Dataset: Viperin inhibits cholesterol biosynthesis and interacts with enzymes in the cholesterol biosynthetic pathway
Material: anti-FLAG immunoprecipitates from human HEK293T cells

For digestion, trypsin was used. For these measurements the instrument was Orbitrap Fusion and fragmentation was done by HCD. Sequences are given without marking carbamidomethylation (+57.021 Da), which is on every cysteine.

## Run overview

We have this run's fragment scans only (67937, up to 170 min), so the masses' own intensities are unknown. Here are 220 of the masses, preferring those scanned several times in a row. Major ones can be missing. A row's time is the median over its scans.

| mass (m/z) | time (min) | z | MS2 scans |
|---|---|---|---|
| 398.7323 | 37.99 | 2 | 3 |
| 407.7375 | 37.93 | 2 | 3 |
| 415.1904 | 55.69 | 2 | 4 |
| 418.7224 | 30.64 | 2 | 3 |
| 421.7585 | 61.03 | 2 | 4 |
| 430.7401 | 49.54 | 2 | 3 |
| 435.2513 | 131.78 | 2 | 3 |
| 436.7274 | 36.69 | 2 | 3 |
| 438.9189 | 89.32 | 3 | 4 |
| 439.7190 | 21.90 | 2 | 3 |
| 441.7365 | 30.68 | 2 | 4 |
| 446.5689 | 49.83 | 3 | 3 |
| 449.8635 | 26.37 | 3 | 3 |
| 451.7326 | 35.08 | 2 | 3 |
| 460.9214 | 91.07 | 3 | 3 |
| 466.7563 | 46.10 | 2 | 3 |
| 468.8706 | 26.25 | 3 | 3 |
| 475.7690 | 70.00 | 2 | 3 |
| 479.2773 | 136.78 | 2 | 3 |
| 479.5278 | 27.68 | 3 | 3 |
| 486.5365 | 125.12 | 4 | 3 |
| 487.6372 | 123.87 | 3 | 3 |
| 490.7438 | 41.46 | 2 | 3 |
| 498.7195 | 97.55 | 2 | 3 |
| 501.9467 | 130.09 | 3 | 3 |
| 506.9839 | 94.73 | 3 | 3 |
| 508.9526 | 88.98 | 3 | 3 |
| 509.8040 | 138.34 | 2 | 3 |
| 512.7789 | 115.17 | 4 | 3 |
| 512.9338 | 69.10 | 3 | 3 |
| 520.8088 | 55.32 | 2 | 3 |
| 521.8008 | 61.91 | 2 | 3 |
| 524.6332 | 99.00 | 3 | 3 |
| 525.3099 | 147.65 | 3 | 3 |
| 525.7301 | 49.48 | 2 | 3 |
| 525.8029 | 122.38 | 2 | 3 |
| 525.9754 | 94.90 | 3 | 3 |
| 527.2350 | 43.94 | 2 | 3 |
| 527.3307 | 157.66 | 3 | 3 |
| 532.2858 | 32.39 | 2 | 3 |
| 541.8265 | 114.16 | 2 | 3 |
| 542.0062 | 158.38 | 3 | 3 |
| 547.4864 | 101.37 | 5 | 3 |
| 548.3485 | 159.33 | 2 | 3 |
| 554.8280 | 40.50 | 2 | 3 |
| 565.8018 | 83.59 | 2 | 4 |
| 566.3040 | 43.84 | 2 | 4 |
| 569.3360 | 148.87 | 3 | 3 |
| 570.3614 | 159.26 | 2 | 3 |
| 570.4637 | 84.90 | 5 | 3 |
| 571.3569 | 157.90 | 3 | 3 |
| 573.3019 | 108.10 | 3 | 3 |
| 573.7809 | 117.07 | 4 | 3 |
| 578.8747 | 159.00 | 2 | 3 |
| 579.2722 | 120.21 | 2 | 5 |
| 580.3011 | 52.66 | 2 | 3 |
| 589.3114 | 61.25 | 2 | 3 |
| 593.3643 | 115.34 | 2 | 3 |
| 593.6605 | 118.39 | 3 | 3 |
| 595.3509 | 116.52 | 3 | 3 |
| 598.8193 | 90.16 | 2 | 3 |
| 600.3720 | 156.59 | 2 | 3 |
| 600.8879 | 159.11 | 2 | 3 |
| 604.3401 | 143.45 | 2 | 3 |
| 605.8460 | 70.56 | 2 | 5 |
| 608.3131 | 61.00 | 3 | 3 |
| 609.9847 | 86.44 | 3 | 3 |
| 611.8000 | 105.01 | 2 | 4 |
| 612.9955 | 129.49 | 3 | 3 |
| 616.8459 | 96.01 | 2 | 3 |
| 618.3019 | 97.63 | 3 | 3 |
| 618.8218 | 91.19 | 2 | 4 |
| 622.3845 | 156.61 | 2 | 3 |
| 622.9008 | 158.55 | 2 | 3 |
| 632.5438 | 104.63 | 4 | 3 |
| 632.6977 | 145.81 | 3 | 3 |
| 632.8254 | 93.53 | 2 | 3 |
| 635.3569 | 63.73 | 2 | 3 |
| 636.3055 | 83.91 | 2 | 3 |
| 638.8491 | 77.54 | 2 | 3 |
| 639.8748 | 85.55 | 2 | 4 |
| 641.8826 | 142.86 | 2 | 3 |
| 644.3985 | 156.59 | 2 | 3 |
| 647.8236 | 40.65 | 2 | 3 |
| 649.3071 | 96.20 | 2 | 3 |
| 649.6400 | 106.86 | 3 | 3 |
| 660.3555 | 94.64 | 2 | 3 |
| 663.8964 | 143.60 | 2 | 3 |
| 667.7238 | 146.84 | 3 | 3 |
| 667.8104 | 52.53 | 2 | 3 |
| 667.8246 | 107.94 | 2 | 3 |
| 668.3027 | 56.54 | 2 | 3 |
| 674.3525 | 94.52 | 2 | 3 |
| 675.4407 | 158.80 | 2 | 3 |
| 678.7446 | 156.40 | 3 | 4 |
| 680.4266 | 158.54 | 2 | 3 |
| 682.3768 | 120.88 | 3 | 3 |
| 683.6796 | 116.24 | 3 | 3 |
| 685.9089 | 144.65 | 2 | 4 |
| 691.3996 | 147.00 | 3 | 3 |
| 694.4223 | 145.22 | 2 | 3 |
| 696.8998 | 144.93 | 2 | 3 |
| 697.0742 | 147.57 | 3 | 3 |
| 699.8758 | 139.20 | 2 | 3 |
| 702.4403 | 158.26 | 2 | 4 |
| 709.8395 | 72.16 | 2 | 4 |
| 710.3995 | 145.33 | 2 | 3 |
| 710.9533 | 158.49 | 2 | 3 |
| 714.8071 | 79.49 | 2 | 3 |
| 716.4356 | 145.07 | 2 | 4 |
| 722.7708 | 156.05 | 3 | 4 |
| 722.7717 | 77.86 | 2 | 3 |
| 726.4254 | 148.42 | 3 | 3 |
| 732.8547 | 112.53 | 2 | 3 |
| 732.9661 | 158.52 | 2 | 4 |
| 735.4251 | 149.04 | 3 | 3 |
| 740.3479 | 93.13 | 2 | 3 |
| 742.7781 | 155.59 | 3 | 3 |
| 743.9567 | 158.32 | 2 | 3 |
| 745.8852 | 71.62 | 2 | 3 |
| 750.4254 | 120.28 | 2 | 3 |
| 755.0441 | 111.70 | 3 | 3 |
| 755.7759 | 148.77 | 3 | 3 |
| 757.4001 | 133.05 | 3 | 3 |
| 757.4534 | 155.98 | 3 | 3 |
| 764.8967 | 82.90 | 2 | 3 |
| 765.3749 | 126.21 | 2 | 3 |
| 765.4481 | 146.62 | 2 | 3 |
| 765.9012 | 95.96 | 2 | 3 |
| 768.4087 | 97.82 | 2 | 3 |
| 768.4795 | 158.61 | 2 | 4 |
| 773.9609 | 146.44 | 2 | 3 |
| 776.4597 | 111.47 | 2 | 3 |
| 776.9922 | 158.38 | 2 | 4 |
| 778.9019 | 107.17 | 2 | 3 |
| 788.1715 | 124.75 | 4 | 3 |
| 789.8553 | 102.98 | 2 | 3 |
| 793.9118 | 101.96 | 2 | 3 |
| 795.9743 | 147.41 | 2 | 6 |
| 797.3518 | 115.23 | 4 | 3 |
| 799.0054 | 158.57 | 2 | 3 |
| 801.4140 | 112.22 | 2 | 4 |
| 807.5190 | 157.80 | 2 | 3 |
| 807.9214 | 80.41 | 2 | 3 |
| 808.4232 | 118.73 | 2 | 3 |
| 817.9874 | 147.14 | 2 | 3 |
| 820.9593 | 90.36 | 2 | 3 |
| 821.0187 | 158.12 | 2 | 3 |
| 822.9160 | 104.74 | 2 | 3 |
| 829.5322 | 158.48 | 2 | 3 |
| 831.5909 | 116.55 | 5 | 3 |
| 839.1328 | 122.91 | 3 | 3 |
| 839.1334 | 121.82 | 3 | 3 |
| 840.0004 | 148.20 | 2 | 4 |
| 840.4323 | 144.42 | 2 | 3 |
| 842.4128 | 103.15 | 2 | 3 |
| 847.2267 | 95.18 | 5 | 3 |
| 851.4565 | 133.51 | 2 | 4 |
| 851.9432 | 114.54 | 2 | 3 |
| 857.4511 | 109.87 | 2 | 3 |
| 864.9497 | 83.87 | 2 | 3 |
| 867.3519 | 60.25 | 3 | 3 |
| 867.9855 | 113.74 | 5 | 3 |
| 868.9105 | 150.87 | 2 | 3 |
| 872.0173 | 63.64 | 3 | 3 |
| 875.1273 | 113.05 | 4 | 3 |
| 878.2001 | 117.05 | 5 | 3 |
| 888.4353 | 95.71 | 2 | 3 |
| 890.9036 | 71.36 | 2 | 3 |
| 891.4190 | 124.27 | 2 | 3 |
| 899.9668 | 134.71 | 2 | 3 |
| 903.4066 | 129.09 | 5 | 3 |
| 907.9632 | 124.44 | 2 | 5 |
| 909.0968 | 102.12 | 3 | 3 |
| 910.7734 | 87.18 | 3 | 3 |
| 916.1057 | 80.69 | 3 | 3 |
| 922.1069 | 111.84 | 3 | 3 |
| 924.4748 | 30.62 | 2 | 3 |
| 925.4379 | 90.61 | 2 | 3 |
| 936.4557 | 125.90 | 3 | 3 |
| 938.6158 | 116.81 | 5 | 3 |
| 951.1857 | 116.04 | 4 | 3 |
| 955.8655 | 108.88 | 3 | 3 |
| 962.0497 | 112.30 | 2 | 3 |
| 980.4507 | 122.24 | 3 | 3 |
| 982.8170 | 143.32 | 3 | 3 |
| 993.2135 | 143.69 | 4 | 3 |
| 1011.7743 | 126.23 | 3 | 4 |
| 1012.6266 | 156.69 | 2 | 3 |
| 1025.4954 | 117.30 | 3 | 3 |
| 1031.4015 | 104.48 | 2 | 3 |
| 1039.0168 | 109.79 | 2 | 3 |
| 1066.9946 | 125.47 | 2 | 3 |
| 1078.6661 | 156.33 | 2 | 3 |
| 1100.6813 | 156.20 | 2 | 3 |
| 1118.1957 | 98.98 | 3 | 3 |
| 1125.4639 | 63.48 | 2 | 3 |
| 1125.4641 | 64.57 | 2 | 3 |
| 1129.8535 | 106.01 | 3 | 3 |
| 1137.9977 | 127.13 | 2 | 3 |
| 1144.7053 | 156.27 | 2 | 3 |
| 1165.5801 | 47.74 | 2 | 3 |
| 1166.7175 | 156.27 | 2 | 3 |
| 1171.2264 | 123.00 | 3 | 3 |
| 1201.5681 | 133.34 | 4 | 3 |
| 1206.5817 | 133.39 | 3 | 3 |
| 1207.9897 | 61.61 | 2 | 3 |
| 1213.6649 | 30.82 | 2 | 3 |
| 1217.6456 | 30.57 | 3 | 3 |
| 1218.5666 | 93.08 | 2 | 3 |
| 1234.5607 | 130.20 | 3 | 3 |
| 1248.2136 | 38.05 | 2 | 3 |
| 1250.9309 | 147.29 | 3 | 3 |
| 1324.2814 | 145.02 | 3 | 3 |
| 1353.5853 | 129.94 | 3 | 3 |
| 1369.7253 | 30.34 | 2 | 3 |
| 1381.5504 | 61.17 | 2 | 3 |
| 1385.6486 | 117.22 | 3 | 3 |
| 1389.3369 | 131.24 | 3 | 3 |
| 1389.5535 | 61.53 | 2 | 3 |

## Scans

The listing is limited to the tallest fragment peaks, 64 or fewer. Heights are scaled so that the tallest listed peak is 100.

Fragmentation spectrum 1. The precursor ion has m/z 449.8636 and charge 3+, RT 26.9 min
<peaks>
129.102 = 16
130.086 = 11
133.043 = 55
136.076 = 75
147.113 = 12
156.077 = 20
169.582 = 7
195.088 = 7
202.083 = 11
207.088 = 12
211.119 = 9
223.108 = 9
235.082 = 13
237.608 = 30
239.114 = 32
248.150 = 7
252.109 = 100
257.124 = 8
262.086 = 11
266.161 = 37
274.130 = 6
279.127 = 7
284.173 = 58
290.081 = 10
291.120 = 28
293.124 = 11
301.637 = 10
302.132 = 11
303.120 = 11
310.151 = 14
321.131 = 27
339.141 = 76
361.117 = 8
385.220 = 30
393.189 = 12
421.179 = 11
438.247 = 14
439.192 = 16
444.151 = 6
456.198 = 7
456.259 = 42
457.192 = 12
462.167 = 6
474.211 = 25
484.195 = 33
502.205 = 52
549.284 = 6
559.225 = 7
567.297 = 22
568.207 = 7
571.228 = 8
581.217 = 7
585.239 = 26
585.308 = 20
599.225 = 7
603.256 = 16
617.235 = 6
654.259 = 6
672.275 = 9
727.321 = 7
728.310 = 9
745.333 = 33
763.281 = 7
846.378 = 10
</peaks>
Fragment ions: 147.113 y1 +K | 284.173 y2 +H | 385.220 y3 +T | 456.259 y4 +A | 585.308 y5 +E | 745.333 y6 +C | 846.378 y7 +T | 252.109 b2 +HN | 339.141 b3 +S | 502.205 b4 +Y | 603.256 b5 +T | 302.132 b5^2+ | 763.281 b6 +C | 129.102 y1-18 | 130.086 y1-17 | 266.161 y2-18 | 438.247 y4-18 | 567.297 y5-18 | 727.321 y6-18 | 728.310 y6-17 | 235.082 b2-17 | 321.131 b3-18 | 484.195 b4-18 | 585.239 b5-18 | 293.124 b5-18^2+ | 474.211 a4 | 202.083 NS internal | 211.119 TH-28 internal | 239.114 TH internal | 262.086 TC internal | 290.081 CE internal | 310.151 ATH internal | 361.117 CEA internal | 439.192 EATH internal | 462.167 TCEA internal | 133.043 imm(C(cam)) | 136.076 imm(Y)
Peptide candidates: {"HNSYTCEATHK": "high, 99%"}

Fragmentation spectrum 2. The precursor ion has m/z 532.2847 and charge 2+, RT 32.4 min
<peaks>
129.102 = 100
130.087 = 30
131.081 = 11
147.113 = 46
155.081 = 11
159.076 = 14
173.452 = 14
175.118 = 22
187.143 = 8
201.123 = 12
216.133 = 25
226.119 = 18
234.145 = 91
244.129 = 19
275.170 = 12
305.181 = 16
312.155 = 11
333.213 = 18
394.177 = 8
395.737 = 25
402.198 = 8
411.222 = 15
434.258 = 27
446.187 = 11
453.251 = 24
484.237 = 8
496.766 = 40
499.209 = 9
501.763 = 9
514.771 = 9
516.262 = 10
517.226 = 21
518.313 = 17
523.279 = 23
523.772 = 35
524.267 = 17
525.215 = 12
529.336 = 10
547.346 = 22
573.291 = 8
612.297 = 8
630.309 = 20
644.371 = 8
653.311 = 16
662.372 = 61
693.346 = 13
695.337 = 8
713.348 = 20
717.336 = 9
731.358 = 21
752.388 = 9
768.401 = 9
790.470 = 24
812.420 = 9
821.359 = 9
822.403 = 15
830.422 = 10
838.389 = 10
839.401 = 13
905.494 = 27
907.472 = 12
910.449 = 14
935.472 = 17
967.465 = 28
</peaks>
Fragment ions: 147.113 y1 +K | 234.145 y2 +S | 333.213 y3 +V | 434.258 y4 +T | 547.346 y5 +I | 662.372 y6 +D | 790.470 y7 +K | 395.737 y7^2+ | 905.494 y8 +D | 453.251 y8^2+ | 496.766 y9^2+ +S | 159.076 b2 +AS | 402.198 b4 +DK | 517.226 b5 +D | 630.309 b6 +I | 731.358 b7 +T | 830.422 b8 +V | 129.102 y1-18 | 130.087 y1-17 | 216.133 y2-18 | 529.336 y5-18 | 612.297 b6-18 | 713.348 b7-18 | 812.420 b8-18 | 131.081 a2 | 523.279 p-18^2+ | 523.772 p-17^2+ | 201.123 TV internal | 244.129 DK internal | 446.187 SDKD internal
Peptide candidates: {"ASDKDITVSK": "high, 99%"}
Source protein: Nuclear pore complex protein Nup153 (NUP153, P49790)

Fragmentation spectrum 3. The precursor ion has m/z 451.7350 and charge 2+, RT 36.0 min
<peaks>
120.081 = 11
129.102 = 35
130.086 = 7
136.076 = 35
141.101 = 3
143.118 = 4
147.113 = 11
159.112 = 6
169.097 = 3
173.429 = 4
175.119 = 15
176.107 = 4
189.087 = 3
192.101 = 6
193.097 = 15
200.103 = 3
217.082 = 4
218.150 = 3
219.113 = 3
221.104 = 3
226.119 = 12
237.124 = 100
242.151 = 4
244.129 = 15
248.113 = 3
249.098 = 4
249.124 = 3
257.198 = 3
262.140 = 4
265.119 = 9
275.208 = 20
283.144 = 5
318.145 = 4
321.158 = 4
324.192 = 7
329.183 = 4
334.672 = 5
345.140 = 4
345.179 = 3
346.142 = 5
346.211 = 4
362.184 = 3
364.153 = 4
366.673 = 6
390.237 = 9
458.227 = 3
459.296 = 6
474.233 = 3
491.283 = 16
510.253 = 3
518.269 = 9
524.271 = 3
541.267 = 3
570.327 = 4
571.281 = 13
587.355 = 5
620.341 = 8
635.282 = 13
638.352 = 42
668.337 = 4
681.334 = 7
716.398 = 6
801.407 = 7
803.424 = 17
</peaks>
Fragment ions: 147.113 y1 +K | 275.208 y2 +K | 390.237 y3 +D | 491.283 y4 +T | 638.352 y5 +F | 801.407 y6 +Y | 265.119 b2 +TY | 129.102 y1-18 | 130.086 y1-17 | 257.198 y2-18 | 620.341 y5-18 | 237.124 a2 | 189.087 TD-28 internal | 217.082 TD internal | 244.129 DK internal | 249.124 FT internal | 345.179 TDK internal | 346.142 FTD-18 internal | 364.153 FTD internal | 120.081 imm(F) | 136.076 imm(Y)
Peptide candidates: {"TYFTDKK": "high, 99%"}
Source protein: Calnexin (CANX, P27824)
Probable second peptide in the scan: VSEQLQAK, 2+, precursor 451.75. Ions: 218.150 y2 | 346.211 y3 | 459.296 y4 | 587.355 y5 | 716.398 y6 | 803.424 y7

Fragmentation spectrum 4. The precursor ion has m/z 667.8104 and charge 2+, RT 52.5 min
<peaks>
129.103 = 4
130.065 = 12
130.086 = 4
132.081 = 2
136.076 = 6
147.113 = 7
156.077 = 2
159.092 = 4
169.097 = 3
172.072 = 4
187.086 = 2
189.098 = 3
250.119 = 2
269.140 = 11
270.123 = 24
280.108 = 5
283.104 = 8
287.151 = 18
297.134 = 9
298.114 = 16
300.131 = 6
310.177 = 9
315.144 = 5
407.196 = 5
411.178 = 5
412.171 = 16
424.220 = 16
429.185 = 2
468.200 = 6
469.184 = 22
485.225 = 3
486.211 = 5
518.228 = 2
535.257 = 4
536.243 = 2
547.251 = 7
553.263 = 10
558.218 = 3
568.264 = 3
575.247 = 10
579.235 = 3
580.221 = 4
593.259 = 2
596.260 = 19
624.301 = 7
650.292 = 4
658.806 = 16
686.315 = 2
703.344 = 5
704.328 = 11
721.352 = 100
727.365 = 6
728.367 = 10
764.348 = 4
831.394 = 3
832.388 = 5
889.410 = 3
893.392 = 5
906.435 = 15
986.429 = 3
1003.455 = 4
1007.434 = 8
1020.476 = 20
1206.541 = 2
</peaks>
Fragment ions: 147.113 y1 +K | 310.177 y2 +Y | 424.220 y3 +N | 553.263 y4 +E | 624.301 y5 +A | 721.352 y6 +P | 906.435 y8 +GQ | 1020.476 y9 +N | 315.144 b2 +QW | 429.185 b3 +N | 486.211 b4 +G | 129.103 y1-18 | 130.086 y1-17 | 407.196 y3-17 | 535.257 y4-18 | 703.344 y6-18 | 704.328 y6-17 | 831.394 y7-18 | 832.388 y7-17 | 889.410 y8-17 | 1003.455 y9-17 | 297.134 b2-18 | 411.178 b3-18 | 468.200 b4-18 | 469.184 b4-17 | 596.260 b5-18 | 764.348 b7-18 | 893.392 b8-18 | 1007.434 b9-18 | 287.151 a2 | 658.806 p-18^2+ | 169.097 PA internal | 172.072 NG internal | 300.131 NGQ internal | 575.247 PAENY internal | 136.076 imm(Y) | 159.092 imm(W)
Peptide candidates: {"QWNGQPAENYK": "high, 99%"}

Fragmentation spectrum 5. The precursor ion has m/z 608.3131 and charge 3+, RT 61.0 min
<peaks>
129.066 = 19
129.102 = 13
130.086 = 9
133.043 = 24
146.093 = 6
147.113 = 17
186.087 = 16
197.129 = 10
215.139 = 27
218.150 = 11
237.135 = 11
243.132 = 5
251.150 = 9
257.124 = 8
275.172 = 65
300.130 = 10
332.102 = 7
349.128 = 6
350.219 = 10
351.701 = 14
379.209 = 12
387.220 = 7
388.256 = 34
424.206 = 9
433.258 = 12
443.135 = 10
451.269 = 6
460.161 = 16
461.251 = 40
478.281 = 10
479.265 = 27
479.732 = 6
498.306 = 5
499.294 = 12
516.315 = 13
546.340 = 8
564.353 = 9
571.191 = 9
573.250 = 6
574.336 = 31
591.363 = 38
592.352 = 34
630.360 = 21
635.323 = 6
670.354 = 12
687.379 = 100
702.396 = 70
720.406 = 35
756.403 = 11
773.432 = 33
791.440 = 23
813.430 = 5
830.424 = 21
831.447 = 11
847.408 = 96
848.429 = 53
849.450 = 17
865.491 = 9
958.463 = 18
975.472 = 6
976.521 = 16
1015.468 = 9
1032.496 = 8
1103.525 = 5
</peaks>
Fragment ions: 147.113 y1 +K | 218.150 y2 +A | 275.172 y3 +G | 388.256 y4 +I | 516.315 y5 +Q | 630.360 y6 +N | 687.379 y7 +G | 847.408 y8 +C | 424.206 y8^2+ | 975.472 y9 +Q | 1032.496 y10 +G | 1103.525 y11 +A | 243.132 b2 +EI | 479.265 b4 +VH | 592.352 b5 +I | 720.406 b6 +Q | 791.440 b7 +A | 976.521 b9 +GQ | 129.102 y1-18 | 130.086 y1-17 | 499.294 y5-17 | 670.354 y7-17 | 479.732 y9-17^2+ | 1015.468 y10-17 | 461.251 b4-18 | 574.336 b5-18 | 702.396 b6-18 | 351.701 b6-18^2+ | 773.432 b7-18 | 387.220 b7-18^2+ | 831.447 b8-17 | 215.139 a2 | 451.269 a4 | 564.353 a5 | 129.066 AG internal | 186.087 GQ internal | 237.135 VH internal | 251.150 HI internal | 257.124 QAG internal | 300.130 GNQ internal | 332.102 CGN internal | 350.219 IVH internal | 379.209 HIQ internal | 460.161 QCGN internal | 478.281 VHIQ internal | 133.043 imm(C(cam))
Peptide candidates: {"EIVHIQAGQCGNQIGAK": "low, 50%", "EIVHLQAGQCGNQIGAK": "low, 50%"}
Source protein: Tubulin beta chain (TUBB, P07437) (or a close relative)

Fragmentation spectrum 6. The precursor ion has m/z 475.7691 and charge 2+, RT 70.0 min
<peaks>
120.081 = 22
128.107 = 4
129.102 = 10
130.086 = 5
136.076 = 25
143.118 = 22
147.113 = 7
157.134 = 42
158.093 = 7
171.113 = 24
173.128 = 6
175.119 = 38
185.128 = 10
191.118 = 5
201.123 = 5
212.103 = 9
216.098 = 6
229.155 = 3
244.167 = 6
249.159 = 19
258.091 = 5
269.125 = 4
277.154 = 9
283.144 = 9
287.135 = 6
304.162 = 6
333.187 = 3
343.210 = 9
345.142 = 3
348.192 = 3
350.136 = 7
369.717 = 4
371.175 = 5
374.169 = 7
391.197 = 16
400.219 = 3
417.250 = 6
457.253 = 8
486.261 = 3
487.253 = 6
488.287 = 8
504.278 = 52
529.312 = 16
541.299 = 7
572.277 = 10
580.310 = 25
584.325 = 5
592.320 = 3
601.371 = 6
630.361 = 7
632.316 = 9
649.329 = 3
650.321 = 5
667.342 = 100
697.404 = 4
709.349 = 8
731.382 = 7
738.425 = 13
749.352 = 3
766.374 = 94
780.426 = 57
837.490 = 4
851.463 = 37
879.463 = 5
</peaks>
Fragment ions: 175.119 y1 +R | 304.162 y2 +E | 391.197 y3 +S | 504.278 y4 +L | 667.342 y5 +Y | 780.426 y6 +I | 851.463 y7 +A | 171.113 b2 +VA | 158.093 y1-17 | 287.135 y2-17 | 374.169 y3-17 | 487.253 y4-17 | 649.329 y5-18 | 650.321 y5-17 | 143.118 a2 | 157.134 AI-28 internal | 173.128 LS-28 internal | 185.128 AI internal | 201.123 LS internal | 249.159 IY-28 internal | 277.154 IY internal | 348.192 AIY internal | 136.076 imm(Y)
Peptide candidates: {"VAIYLSER": "high, 99%"}
Source protein: NADPH-dependent 3-demethoxyubiquinone 3-hydroxylase, mitochondrial (COQ7, Q99807)

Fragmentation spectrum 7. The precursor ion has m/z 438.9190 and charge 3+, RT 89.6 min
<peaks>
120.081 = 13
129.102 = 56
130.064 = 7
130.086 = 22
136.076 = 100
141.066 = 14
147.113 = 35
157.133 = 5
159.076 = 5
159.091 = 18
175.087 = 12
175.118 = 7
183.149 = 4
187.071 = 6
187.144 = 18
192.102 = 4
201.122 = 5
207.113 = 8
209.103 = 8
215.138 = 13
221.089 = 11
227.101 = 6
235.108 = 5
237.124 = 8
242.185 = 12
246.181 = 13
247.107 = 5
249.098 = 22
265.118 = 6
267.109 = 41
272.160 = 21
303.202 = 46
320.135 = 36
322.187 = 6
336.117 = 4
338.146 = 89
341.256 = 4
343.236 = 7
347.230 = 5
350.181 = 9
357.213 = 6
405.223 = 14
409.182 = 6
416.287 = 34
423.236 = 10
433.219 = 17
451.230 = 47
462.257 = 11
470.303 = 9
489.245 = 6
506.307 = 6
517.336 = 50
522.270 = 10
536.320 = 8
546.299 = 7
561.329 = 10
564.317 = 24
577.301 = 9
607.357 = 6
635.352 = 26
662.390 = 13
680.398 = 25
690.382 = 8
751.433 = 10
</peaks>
Fragment ions: 147.113 y1 +K | 246.181 y2 +V | 303.202 y3 +G | 416.287 y4 +L | 517.336 y5 +T | 680.398 y6 +Y | 751.433 y7 +A | 267.109 b2 +EH | 338.146 b3 +A | 451.230 b4 +L | 564.317 b5 +L | 635.352 b6 +A | 129.102 y1-18 | 130.086 y1-17 | 662.390 y6-18 | 249.098 b2-18 | 320.135 b3-18 | 433.219 b4-18 | 546.299 b5-18 | 423.236 a4 | 536.320 a5 | 607.357 a6 | 187.144 TL-28 internal | 207.113 AY-28 internal | 209.103 HA internal | 215.138 TL internal | 235.108 AY internal | 237.124 YT-28 internal | 247.107 YT-18 internal | 265.118 YT internal | 272.160 TLG internal | 322.187 HAL internal | 136.076 imm(Y)
Peptide candidates: {"EHALLAYTLGVK": "high, 99%"}
Source protein: Elongation factor 1-alpha 1 (EEF1A1, P68104) (or a close relative)

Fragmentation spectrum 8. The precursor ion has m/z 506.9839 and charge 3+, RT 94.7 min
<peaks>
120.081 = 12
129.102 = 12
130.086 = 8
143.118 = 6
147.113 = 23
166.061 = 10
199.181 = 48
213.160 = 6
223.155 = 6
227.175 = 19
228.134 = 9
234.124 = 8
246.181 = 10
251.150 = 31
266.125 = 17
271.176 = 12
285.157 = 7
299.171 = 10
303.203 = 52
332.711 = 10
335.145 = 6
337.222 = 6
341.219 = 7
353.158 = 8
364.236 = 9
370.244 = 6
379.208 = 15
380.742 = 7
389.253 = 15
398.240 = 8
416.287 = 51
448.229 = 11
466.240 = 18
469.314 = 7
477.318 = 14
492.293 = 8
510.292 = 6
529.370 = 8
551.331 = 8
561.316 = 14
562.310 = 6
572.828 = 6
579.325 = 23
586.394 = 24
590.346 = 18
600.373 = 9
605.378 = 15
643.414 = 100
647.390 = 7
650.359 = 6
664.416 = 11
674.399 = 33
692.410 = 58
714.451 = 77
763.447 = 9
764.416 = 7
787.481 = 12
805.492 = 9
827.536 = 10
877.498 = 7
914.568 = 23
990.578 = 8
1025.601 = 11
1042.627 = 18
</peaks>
Fragment ions: 147.113 y1 +K | 246.181 y2 +V | 303.203 y3 +G | 416.287 y4 +I | 529.370 y5 +I | 586.394 y6 +G | 643.414 y7 +G | 714.451 y8 +A | 827.536 y9 +L | 914.568 y10 +S | 1042.627 y11 +Q | 590.346 y12^2+ +H | 227.175 b2 +LL | 477.318 b4 +IH | 605.378 b5 +Q | 692.410 b6 +S | 805.492 b7 +L | 990.578 b10 +AGG | 129.102 y1-18 | 130.086 y1-17 | 1025.601 y11-17 | 674.399 b6-18 | 787.481 b7-18 | 199.181 a2 | 664.416 a6 | 223.155 IH-28 internal | 228.134 GGI internal | 251.150 IH internal | 266.125 HQ internal | 299.171 LAGG internal | 335.145 HQS-18 internal | 341.219 GGII internal | 353.158 HQS internal | 364.236 LIH internal | 379.208 IHQ internal | 466.240 IHQS internal | 492.293 LIHQ internal
Peptide candidates: {"LLIHQSLAGGIIGVK": "high, 99%"}
Source protein: Heterogeneous nuclear ribonucleoprotein K (HNRNPK, P61978)

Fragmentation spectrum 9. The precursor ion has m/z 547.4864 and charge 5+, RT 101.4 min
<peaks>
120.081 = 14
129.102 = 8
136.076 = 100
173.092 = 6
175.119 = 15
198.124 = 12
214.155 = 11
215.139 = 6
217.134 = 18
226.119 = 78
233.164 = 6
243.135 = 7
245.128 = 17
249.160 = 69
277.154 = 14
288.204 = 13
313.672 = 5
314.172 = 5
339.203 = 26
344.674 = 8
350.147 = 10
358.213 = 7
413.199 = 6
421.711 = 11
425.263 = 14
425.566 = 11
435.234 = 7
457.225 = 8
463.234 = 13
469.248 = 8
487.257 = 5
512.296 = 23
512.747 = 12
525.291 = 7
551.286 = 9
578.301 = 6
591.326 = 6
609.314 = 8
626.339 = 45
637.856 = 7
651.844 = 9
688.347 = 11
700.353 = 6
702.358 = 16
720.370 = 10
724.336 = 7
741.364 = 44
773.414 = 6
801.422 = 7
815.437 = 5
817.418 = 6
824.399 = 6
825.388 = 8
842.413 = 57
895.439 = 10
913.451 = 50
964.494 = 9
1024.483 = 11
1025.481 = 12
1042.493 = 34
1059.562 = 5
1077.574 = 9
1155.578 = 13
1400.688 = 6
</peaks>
Fragment ions: 175.119 y1 +R | 288.204 y2 +L | 425.263 y3 +H | 512.296 y4 +S | 626.339 y5 +N | 313.672 y5^2+ | 741.364 y6 +D | 842.413 y7 +T | 421.711 y7^2+ | 913.451 y8 +A | 457.225 y8^2+ | 1042.493 y9 +E | 1155.578 y10 +L | 700.353 y12^2+ +PF | 277.154 b2 +IY | 964.494 b8 | 1077.574 b9 +L | 609.314 y5-17 | 724.336 y6-17 | 824.399 y7-18 | 825.388 y7-17 | 413.199 y7-17^2+ | 895.439 y8-18 | 1024.483 y9-18 | 512.747 y9-18^2+ | 1059.562 b9-18 | 249.160 a2 | 173.092 AT internal | 198.124 PQ-28 internal | 215.139 LE-28 internal | 217.134 PF-28 internal | 226.119 PQ internal | 243.135 LE internal | 245.128 PF internal | 314.172 LEA internal | 339.203 PQI internal | 350.147 PDH internal | 358.213 PFL internal | 463.234 IPDH internal | 487.257 EPFL internal | 551.286 PQIPD internal | 591.326 PDHLK internal | 688.347 PQIPDH internal | 720.370 PDHLKE internal | 120.081 imm(F) | 136.076 imm(Y) | 1025.481 y9-18 iso1
Peptide candidates: {"IYPQIPDHLKEPFLEATDNSHLR": "high, 99%"}
Source protein: Squalene monooxygenase (SQLE, Q14534)

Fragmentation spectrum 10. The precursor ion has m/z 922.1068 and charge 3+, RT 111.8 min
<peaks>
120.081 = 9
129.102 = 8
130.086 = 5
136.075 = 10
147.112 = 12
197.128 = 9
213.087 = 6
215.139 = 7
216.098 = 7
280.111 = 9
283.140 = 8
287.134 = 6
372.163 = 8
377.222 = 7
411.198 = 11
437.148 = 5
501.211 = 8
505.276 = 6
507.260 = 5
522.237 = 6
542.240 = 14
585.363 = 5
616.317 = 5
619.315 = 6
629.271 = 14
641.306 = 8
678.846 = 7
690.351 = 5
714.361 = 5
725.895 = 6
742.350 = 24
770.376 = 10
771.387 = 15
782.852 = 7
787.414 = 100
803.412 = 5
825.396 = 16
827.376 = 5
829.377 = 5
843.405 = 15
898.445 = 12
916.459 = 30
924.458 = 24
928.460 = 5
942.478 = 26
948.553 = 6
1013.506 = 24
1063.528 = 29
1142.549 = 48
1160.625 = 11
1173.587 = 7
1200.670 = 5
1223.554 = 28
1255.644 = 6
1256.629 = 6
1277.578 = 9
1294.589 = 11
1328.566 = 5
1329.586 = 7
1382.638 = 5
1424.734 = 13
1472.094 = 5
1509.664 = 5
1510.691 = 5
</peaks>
Fragment ions: 147.112 y1 +K | 377.222 y3 +MV | 505.276 y4 +Q | 619.315 y5 +N | 690.351 y6 +A | 787.414 y7 +P | 916.459 y8 +E | 1063.528 y9 +F | 1223.554 y10 +C | 1294.589 y11 +A | 1509.664 y13 +TN | 372.163 b3 +AYH | 501.211 b4 +E | 629.271 b5 +Q | 742.350 b6 +L | 843.405 b7 +T | 942.478 b8 +V | 1013.506 b9 +A | 507.260 b9^2+ | 1142.549 b10 +E | 1255.644 b11 +I | 678.846 b12^2+ +T | 771.387 b14^2+ +NA | 129.102 y1-18 | 130.086 y1-17 | 770.376 y7-17 | 898.445 y8-18 | 1277.578 y11-17 | 825.396 b7-18 | 924.458 b8-18 | 714.361 a6 | 197.128 LT-18 internal | 215.139 LT internal | 216.098 TN internal | 283.140 PAN internal | 287.134 TNA internal | 411.198 PANQ internal | 437.148 CFE internal | 542.240 PANQM internal | 641.306 PANQMV internal | 120.081 imm(F) | 136.075 imm(Y)
Peptide candidates: {"AYHEQLTVAEITNACFEPANQMVK": "high, 99%"}
Source protein: Tubulin alpha-1C chain (TUBA1C, Q9BQE3)

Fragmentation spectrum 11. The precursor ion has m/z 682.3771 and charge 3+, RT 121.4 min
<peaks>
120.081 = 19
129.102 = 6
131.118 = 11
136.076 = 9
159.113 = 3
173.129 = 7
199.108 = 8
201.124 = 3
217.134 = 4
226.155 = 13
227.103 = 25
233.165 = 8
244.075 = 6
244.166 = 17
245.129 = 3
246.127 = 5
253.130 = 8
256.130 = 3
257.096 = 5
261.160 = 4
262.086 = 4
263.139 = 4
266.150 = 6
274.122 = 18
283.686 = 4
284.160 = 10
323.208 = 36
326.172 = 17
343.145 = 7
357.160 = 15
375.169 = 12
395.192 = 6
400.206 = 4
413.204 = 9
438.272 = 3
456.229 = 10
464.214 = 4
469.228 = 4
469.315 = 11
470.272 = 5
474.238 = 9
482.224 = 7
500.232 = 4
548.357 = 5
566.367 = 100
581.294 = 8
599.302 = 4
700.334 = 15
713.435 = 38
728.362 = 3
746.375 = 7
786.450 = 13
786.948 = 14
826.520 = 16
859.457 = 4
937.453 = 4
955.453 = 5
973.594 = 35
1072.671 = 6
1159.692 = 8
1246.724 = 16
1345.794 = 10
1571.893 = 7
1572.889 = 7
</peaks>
Fragment ions: 244.166 y2 +PK | 469.315 y4 +PK | 566.367 y5 +P | 283.686 y5^2+ | 713.435 y6 +F | 826.520 y7 +I | 973.594 y8 +F | 1072.671 y9 +V | 1159.692 y10 +S | 1246.724 y11 +S | 1345.794 y12 +V | 1571.893 y14 +PE | 786.450 y14^2+ | 274.122 b2 +IC | 375.169 b3 +T | 474.238 b4 +V | 700.334 b6 +PE | 129.102 y1-18 | 226.155 y2-18 | 357.160 b3-18 | 456.229 b4-18 | 955.453 b9-18 | 246.127 a2 | 173.129 TV-28 internal | 199.108 PE-28 internal | 201.124 TV internal | 217.134 FP-28 internal | 227.103 PE internal | 233.165 FI-28 internal | 244.075 CT-18 internal | 245.129 FP internal | 261.160 FI internal | 262.086 CT internal | 323.208 PPK internal | 326.172 VPE internal | 413.204 PEVS internal | 500.232 PEVSS internal | 599.302 PEVSSV internal | 120.081 imm(F) | 786.948 y14^2+ iso1 | 1572.889 y14 iso1
Peptide candidates: {"ICTVPEVSSVFIFPPKPK": "high, 99%"}

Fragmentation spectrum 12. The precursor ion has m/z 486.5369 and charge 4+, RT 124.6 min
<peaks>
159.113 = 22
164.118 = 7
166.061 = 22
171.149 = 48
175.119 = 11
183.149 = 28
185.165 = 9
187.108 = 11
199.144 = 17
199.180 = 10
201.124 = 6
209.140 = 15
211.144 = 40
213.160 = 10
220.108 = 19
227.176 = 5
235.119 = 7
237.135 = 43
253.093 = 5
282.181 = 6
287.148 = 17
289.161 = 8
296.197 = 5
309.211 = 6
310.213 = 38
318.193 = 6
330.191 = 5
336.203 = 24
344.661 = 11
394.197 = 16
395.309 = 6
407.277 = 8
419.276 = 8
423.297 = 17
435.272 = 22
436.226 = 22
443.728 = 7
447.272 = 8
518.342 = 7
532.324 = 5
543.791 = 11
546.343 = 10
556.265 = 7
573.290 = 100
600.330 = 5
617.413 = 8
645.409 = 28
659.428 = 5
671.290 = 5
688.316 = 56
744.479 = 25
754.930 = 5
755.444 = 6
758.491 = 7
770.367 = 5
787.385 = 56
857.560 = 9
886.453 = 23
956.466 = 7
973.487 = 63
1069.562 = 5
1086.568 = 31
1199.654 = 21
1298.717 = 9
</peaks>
Fragment ions: 175.119 y1 +R | 289.161 y2 +N | 436.226 y3 +F | 573.290 y4 +H | 287.148 y4^2+ | 688.316 y5 +D | 344.661 y5^2+ | 787.385 y6 +V | 394.197 y6^2+ | 886.453 y7 +V | 443.728 y7^2+ | 973.487 y8 +S | 1086.568 y9 +L | 543.791 y9^2+ | 1199.654 y10 +L | 600.330 y10^2+ | 1298.717 y11 +V | 754.930 y13^2+ +PL | 199.144 b2 +VV | 435.272 b4 +VH | 532.324 b5 +P | 645.409 b6 +L | 744.479 b7 +V | 857.560 b8 +L | 556.265 y4-17 | 671.290 y5-17 | 956.466 y8-17 | 171.149 a2 | 407.277 a4 | 617.413 a6 | 159.113 SV-28 internal | 183.149 PL-28 internal | 185.165 LV-28 internal | 187.108 SV internal | 199.180 LL-28 internal | 201.124 LS internal | 209.140 VH-28 internal | 211.144 PL internal | 213.160 LV internal | 227.176 LL internal | 235.119 HP internal | 237.135 VH internal | 253.093 DH internal | 310.213 PLV internal | 336.203 VVH internal | 423.297 PLVL internal | 447.272 VHPL internal
Peptide candidates: {"VVVHPLVLLSVVDHFNR": "high, 98%"}
Source protein: 26S proteasome non-ATPase regulatory subunit 7 (PSMD7, P51665)

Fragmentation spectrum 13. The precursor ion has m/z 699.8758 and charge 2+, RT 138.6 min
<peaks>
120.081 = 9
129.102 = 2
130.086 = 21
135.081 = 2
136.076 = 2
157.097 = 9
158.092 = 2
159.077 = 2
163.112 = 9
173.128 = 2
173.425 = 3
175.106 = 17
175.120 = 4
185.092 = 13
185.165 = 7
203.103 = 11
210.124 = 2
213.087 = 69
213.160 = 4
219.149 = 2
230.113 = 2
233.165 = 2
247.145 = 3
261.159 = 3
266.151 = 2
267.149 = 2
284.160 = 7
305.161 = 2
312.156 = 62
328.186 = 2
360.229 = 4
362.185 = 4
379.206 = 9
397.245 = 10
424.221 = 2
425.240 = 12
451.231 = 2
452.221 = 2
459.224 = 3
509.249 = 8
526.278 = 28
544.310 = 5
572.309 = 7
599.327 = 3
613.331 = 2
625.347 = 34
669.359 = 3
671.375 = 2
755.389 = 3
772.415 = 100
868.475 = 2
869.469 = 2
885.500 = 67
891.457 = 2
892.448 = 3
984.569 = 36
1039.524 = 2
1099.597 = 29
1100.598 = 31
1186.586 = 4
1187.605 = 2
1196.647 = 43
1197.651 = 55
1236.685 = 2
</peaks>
Fragment ions: 175.120 y1 +R | 379.206 y3 +GF | 526.278 y4 +F | 625.347 y5 +V | 772.415 y6 +F | 885.500 y7 +I | 984.569 y8 +V | 1099.597 y9 +D | 1196.647 y10 +P | 203.103 b2 +TT | 158.092 y1-17 | 305.161 y2-17 | 362.185 y3-17 | 509.249 y4-17 | 755.389 y6-17 | 868.475 y7-17 | 185.092 b2-18 | 175.106 a2 | 185.165 VI-28 internal | 213.087 PD internal | 213.160 VI internal | 219.149 FV-28 internal | 233.165 IF-28 internal | 247.145 FV internal | 261.159 IF internal | 312.156 PDV internal | 328.186 DVI internal | 360.229 VIF internal | 425.240 PDVI internal | 572.309 PDVIF internal | 671.375 PDVIFV internal | 120.081 imm(F) | 1100.598 y9 iso1 | 1197.651 y10 iso1
Peptide candidates: {"TTPDVIFVFGFR": "high, 99%"}
Source protein: Small ribosomal subunit protein eS24 (RPS24, P62847)

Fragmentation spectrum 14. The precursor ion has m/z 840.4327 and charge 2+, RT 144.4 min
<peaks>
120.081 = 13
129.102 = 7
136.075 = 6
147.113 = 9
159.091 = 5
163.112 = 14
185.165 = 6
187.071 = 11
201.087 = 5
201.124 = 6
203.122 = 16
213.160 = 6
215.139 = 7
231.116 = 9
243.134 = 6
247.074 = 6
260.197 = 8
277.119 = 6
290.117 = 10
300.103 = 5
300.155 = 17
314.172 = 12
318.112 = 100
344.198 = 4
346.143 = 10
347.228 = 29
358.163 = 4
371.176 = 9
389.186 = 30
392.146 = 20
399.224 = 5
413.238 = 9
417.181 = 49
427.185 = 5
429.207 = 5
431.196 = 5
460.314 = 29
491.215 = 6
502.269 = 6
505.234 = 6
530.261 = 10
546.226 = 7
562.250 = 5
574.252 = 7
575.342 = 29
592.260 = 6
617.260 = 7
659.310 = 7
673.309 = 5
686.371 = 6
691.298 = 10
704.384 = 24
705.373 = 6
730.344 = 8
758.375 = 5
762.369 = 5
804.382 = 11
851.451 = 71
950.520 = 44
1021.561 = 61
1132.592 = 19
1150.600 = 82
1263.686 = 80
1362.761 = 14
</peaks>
Fragment ions: 147.113 y1 +K | 260.197 y2 +L | 347.228 y3 +S | 460.314 y4 +L | 575.342 y5 +D | 704.384 y6 +E | 851.451 y7 +F | 950.520 y8 +V | 1021.561 y9 +A | 1150.600 y10 +E | 1263.686 y11 +I | 1362.761 y12 +V | 187.071 b2 +AD | 318.112 b3 +M | 417.181 b4 +V | 530.261 b5 +I | 659.310 b6 +E | 730.344 b7 +A | 129.102 y1-18 | 686.371 y6-18 | 1132.592 y10-18 | 300.103 b3-18 | 290.117 a3 | 389.186 a4 | 502.269 a5 | 185.165 VI-28 internal | 201.087 EA internal | 201.124 LS internal | 203.122 MV-28 internal | 213.160 VI internal | 215.139 IE-28 internal | 231.116 MV internal | 243.134 IE internal | 247.074 DM internal | 277.119 FE internal | 300.155 EAV internal | 314.172 IEA internal | 344.198 MVI internal | 346.143 DMV internal | 358.163 EDL internal | 392.146 FED internal | 413.238 VIEA internal | 491.215 VFED internal | 120.081 imm(F)
Peptide candidates: {"ADMVIEAVFEDLSLK": "high, 99%"}
Source protein: Trifunctional enzyme subunit alpha, mitochondrial (HADHA, P40939)

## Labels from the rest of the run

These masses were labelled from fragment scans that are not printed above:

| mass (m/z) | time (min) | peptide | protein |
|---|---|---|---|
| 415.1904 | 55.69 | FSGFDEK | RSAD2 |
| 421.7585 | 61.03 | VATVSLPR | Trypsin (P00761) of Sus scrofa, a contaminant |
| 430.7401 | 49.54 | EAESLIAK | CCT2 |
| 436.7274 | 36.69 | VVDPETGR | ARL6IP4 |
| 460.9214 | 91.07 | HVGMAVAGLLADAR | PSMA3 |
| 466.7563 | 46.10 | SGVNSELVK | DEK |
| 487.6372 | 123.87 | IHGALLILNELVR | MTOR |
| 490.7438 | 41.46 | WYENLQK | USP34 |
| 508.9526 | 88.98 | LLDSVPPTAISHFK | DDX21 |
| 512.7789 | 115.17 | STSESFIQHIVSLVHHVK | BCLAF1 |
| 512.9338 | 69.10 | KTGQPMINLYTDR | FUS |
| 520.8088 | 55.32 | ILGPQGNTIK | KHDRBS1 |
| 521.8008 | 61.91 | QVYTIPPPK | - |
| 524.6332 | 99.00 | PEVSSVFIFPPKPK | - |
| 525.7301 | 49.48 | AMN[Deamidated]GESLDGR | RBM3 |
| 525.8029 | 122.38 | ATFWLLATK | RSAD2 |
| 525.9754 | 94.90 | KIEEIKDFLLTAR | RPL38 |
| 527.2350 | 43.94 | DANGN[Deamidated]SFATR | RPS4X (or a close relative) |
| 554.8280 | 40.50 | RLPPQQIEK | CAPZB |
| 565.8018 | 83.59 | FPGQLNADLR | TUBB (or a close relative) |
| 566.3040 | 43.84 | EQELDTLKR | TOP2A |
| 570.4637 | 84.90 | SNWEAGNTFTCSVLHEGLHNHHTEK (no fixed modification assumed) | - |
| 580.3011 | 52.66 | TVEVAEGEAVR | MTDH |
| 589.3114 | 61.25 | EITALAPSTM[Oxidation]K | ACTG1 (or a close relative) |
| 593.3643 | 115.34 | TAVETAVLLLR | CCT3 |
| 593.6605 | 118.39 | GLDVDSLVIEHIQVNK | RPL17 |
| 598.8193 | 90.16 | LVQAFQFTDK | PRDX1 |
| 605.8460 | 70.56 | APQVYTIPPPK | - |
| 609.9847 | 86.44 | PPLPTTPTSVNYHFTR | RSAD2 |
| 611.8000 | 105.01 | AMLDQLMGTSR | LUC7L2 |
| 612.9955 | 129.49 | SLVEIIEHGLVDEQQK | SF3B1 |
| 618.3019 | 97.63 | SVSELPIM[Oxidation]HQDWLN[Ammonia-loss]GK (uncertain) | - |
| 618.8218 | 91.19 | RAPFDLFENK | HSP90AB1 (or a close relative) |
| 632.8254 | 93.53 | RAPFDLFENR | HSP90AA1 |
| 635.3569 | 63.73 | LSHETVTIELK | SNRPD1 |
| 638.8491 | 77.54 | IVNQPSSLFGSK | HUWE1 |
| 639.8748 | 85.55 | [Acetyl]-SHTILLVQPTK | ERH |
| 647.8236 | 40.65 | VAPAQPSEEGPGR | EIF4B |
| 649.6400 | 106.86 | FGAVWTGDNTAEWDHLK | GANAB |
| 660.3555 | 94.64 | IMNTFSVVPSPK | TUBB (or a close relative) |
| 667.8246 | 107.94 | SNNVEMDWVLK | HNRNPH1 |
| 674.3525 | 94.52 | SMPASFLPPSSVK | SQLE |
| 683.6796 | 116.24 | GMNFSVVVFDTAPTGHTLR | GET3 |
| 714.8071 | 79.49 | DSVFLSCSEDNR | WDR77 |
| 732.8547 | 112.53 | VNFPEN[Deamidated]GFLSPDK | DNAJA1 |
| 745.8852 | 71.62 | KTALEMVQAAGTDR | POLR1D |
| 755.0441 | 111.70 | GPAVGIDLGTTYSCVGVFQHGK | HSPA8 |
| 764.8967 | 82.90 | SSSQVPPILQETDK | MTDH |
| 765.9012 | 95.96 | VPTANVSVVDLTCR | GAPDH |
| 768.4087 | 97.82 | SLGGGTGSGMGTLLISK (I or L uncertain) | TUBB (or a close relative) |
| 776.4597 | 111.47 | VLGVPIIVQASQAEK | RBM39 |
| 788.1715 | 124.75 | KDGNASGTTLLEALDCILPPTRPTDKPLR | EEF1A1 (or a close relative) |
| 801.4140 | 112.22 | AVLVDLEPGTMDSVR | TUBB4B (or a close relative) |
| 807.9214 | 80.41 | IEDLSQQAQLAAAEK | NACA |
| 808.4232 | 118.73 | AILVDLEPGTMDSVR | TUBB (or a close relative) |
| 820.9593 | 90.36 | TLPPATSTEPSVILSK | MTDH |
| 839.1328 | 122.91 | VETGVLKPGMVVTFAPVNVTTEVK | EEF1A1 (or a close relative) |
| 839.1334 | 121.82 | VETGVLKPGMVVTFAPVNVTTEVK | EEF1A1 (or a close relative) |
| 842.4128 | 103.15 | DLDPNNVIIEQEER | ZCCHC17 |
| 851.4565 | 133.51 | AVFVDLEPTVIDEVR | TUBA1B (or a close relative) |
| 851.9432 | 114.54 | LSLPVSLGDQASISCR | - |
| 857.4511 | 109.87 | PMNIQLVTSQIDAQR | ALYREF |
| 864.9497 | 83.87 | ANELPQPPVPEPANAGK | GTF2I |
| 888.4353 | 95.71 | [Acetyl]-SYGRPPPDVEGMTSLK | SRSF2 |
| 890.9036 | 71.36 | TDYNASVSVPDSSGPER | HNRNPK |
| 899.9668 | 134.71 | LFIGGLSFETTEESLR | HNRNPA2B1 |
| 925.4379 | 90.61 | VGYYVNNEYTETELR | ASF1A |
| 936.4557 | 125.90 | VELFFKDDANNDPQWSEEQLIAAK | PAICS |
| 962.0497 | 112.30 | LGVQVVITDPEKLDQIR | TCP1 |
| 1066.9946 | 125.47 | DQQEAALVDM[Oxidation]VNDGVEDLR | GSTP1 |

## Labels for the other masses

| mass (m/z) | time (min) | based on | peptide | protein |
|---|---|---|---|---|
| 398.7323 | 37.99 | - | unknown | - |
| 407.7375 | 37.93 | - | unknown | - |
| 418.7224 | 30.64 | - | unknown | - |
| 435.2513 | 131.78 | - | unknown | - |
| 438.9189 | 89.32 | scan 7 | EHALLAYTLGVK | EEF1A1 (or a close relative) |
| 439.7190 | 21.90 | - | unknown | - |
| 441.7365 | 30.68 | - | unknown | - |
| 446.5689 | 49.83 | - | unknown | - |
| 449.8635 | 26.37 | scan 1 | HNSYTCEATHK | - |
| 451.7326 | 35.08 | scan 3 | TYFTDKK | CANX |
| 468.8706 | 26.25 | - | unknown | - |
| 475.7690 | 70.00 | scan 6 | VAIYLSER | COQ7 |
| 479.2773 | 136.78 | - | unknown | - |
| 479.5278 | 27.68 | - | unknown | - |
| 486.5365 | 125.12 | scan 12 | VVVHPLVLLSVVDHFNR | PSMD7 |
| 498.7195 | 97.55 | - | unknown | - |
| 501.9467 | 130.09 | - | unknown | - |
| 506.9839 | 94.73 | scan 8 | LLIHQSLAGGIIGVK | HNRNPK |
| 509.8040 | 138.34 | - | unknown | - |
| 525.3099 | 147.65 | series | probably a PEG-type polymer or detergent, one of a series 44.026 Da apart in neutral mass | - |
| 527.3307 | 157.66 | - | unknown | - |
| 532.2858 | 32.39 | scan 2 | ASDKDITVSK | NUP153 |
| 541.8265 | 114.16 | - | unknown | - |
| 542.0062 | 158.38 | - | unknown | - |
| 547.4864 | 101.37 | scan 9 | IYPQIPDHLKEPFLEATDNSHLR | SQLE |
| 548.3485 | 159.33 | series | probably a PEG-type polymer or detergent, one of a series 44.026 Da apart in neutral mass | - |
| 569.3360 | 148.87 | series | probably a PEG-type polymer or detergent, one of a series 44.026 Da apart in neutral mass | - |
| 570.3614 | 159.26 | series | probably a PEG-type polymer or detergent, one of a series 44.026 Da apart in neutral mass | - |
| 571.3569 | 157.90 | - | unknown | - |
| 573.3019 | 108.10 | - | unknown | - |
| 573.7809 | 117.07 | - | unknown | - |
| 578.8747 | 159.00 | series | probably a PEG-type polymer or detergent, one of a series 44.026 Da apart in neutral mass | - |
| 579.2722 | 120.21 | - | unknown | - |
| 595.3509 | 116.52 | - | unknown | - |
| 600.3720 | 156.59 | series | probably a PEG-type polymer or detergent, one of a series 44.026 Da apart in neutral mass | - |
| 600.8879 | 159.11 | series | probably a PEG-type polymer or detergent, one of a series 44.026 Da apart in neutral mass | - |
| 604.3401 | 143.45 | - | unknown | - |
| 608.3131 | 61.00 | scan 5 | EIVHIQAGQCGNQIGAK (I or L uncertain) | TUBB (or a close relative) |
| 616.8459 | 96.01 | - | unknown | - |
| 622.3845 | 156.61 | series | probably a PEG-type polymer or detergent, one of a series 44.026 Da apart in neutral mass | - |
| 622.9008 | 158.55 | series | probably a PEG-type polymer or detergent, one of a series 44.026 Da apart in neutral mass | - |
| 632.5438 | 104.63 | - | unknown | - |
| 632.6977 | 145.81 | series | probably a PEG-type polymer or detergent, one of a series 44.026 Da apart in neutral mass | - |
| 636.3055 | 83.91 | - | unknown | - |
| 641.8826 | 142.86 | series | probably a PEG-type polymer or detergent, one of a series 44.026 Da apart in neutral mass | - |
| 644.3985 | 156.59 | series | probably a PEG-type polymer or detergent, one of a series 44.026 Da apart in neutral mass | - |
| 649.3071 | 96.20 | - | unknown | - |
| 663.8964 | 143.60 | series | probably a PEG-type polymer or detergent, one of a series 44.026 Da apart in neutral mass | - |
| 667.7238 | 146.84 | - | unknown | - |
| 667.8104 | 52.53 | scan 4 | QWNGQPAENYK | - |
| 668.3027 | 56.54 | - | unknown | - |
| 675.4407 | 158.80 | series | probably a PEG-type polymer or detergent, one of a series 44.026 Da apart in neutral mass | - |
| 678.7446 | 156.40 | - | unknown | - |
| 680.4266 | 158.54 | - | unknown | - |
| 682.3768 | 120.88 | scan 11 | ICTVPEVSSVFIFPPKPK | - |
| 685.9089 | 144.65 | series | probably a PEG-type polymer or detergent, one of a series 44.026 Da apart in neutral mass | - |
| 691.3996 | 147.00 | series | probably a PEG-type polymer or detergent, one of a series 44.026 Da apart in neutral mass | - |
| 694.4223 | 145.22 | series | probably a PEG-type polymer or detergent, one of a series 44.026 Da apart in neutral mass | - |
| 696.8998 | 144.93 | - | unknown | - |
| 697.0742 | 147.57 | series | probably a PEG-type polymer or detergent, one of a series 44.026 Da apart in neutral mass | - |
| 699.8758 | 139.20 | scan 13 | TTPDVIFVFGFR | RPS24 |
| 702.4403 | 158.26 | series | probably a PEG-type polymer or detergent, one of a series 44.026 Da apart in neutral mass | - |
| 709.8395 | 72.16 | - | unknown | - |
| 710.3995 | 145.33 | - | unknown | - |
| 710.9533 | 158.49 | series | probably a PEG-type polymer or detergent, one of a series 44.026 Da apart in neutral mass | - |
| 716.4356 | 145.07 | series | probably a PEG-type polymer or detergent, one of a series 44.026 Da apart in neutral mass | - |
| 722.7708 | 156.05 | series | probably a PEG-type polymer or detergent, one of a series 44.026 Da apart in neutral mass | - |
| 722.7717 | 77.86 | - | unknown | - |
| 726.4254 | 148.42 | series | probably a PEG-type polymer or detergent, one of a series 44.026 Da apart in neutral mass | - |
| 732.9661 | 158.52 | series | probably a PEG-type polymer or detergent, one of a series 44.026 Da apart in neutral mass | - |
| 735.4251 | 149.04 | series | probably a PEG-type polymer or detergent, one of a series 44.026 Da apart in neutral mass | - |
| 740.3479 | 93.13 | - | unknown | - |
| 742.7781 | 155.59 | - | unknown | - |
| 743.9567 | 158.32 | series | probably a PEG-type polymer or detergent, one of a series 44.026 Da apart in neutral mass | - |
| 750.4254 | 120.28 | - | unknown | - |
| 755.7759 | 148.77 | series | probably a PEG-type polymer or detergent, one of a series 44.026 Da apart in neutral mass | - |
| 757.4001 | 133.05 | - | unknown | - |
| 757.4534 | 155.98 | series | probably a PEG-type polymer or detergent, one of a series 44.026 Da apart in neutral mass | - |
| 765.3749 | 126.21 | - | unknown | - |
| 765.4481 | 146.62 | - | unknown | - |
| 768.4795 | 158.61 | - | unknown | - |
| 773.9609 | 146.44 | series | probably a PEG-type polymer or detergent, one of a series 44.026 Da apart in neutral mass | - |
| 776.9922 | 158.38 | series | probably a PEG-type polymer or detergent, one of a series 44.026 Da apart in neutral mass | - |
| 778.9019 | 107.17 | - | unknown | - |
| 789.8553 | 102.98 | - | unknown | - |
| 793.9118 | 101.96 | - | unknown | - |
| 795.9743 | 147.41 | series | probably a PEG-type polymer or detergent, one of a series 44.026 Da apart in neutral mass | - |
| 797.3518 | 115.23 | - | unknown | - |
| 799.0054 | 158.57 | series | probably a PEG-type polymer or detergent, one of a series 44.026 Da apart in neutral mass | - |
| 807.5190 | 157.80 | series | probably a PEG-type polymer or detergent, one of a series 44.026 Da apart in neutral mass | - |
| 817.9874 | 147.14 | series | probably a PEG-type polymer or detergent, one of a series 44.026 Da apart in neutral mass | - |
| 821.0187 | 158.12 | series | probably a PEG-type polymer or detergent, one of a series 44.026 Da apart in neutral mass | - |
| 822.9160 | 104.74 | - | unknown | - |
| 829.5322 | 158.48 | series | probably a PEG-type polymer or detergent, one of a series 44.026 Da apart in neutral mass | - |
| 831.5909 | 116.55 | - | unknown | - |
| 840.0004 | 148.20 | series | probably a PEG-type polymer or detergent, one of a series 44.026 Da apart in neutral mass | - |
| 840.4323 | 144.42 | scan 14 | ADMVIEAVFEDLSLK | HADHA |
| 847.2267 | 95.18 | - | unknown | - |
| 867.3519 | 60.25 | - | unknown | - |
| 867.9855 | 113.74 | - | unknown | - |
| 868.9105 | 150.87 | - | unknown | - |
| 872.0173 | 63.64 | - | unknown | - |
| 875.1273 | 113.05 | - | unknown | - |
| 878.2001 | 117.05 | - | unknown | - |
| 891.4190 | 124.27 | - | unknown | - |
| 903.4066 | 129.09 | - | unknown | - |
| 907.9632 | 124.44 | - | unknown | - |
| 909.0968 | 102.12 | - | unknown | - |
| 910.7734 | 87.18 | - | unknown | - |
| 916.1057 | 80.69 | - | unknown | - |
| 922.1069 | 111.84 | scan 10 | AYHEQLTVAEITNACFEPANQMVK | TUBA1C |
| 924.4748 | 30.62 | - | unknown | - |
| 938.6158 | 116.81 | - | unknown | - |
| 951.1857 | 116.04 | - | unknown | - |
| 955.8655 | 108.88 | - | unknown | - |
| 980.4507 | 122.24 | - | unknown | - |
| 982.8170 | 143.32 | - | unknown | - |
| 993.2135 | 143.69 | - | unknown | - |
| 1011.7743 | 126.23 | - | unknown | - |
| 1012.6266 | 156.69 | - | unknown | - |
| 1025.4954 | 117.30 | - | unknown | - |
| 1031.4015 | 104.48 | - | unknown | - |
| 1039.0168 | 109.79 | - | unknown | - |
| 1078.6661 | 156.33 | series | probably a PEG-type polymer or detergent, one of a series 44.026 Da apart in neutral mass | - |
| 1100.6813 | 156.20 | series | probably a PEG-type polymer or detergent, one of a series 44.026 Da apart in neutral mass | - |
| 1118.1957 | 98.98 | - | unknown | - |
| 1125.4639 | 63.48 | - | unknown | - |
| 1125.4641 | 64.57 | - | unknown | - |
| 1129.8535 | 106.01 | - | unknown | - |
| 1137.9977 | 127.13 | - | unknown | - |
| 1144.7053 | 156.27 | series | probably a PEG-type polymer or detergent, one of a series 44.026 Da apart in neutral mass | - |
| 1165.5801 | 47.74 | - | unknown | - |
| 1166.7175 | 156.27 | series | probably a PEG-type polymer or detergent, one of a series 44.026 Da apart in neutral mass | - |
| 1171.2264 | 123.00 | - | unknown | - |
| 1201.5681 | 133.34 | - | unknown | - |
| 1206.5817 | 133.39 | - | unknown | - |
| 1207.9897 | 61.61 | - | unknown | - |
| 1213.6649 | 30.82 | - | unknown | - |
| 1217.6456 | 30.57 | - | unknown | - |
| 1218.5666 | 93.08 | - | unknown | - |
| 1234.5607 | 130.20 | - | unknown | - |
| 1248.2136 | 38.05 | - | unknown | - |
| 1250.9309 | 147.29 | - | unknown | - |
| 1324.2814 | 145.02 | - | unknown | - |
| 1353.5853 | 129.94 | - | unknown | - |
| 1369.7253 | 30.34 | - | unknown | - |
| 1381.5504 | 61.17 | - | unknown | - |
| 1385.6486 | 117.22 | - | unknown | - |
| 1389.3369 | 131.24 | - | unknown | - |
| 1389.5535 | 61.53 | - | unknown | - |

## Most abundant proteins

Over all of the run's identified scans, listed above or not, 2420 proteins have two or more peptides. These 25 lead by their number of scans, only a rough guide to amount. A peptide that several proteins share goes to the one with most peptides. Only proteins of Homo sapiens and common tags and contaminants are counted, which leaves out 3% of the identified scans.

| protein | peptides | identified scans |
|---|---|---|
| S-adenosylmethionine-dependent nucleotide dehydratase RSAD2 (RSAD2, Q8WXG1) | 105 | 563 |
| DNA-dependent protein kinase catalytic subunit (PRKDC, P78527) | 166 | 179 |
| Tubulin beta chain (TUBB, P07437) | 62 | 172 |
| Fatty acid synthase (FASN, P49327) | 125 | 157 |
| Protein arginine N-methyltransferase 5 (PRMT5, O14744) | 78 | 143 |
| Tubulin alpha-1B chain (TUBA1B, P68363) (or a close relative) | 59 | 143 |
| Heat shock 70 kDa protein 1A (HSPA1A, P0DMV8) | 68 | 142 |
| Elongation factor 1-alpha 1 (EEF1A1, P68104) (or a close relative) | 49 | 119 |
| Heterogeneous nuclear ribonucleoprotein M (HNRNPM, P52272) | 52 | 107 |
| Stalled ribosome sensor GCN1 (GCN1, Q92616) | 88 | 94 |
| Serine/threonine-protein kinase mTOR (MTOR, P42345) | 83 | 93 |
| Bcl-2-associated transcription factor 1 (BCLAF1, Q9NYF8) | 66 | 86 |
| Heat shock protein HSP 90-beta (HSP90AB1, P08238) | 56 | 86 |
| Sterol-4-alpha-carboxylate 3-dehydrogenase, decarboxylating (NSDHL, Q15738) | 44 | 86 |
| RNA-binding protein 39 (RBM39, Q14498) | 40 | 84 |
| Filamin-A (FLNA, P21333) | 78 | 81 |
| Thioredoxin domain-containing protein 12 (TXNDC12, O95881) | 24 | 81 |
| Cytoskeleton-associated protein 5 (CKAP5, Q14008) | 74 | 80 |
| Pre-mRNA-processing-splicing factor 8 (PRPF8, Q6P2Q9) | 77 | 78 |
| Talin-1 (TLN1, Q9Y490) | 72 | 78 |
| Actin, cytoplasmic 2 (ACTG1, P63261) | 44 | 78 |
| Heat shock cognate 71 kDa protein (HSPA8, P11142) | 40 | 78 |
| Heterogeneous nuclear ribonucleoprotein U (HNRNPU, Q00839) | 53 | 77 |
| T-complex protein 1 subunit gamma (CCT3, P49368) | 51 | 77 |
| E3 ubiquitin-protein ligase HUWE1 (HUWE1, Q7Z6Z7) | 74 | 76 |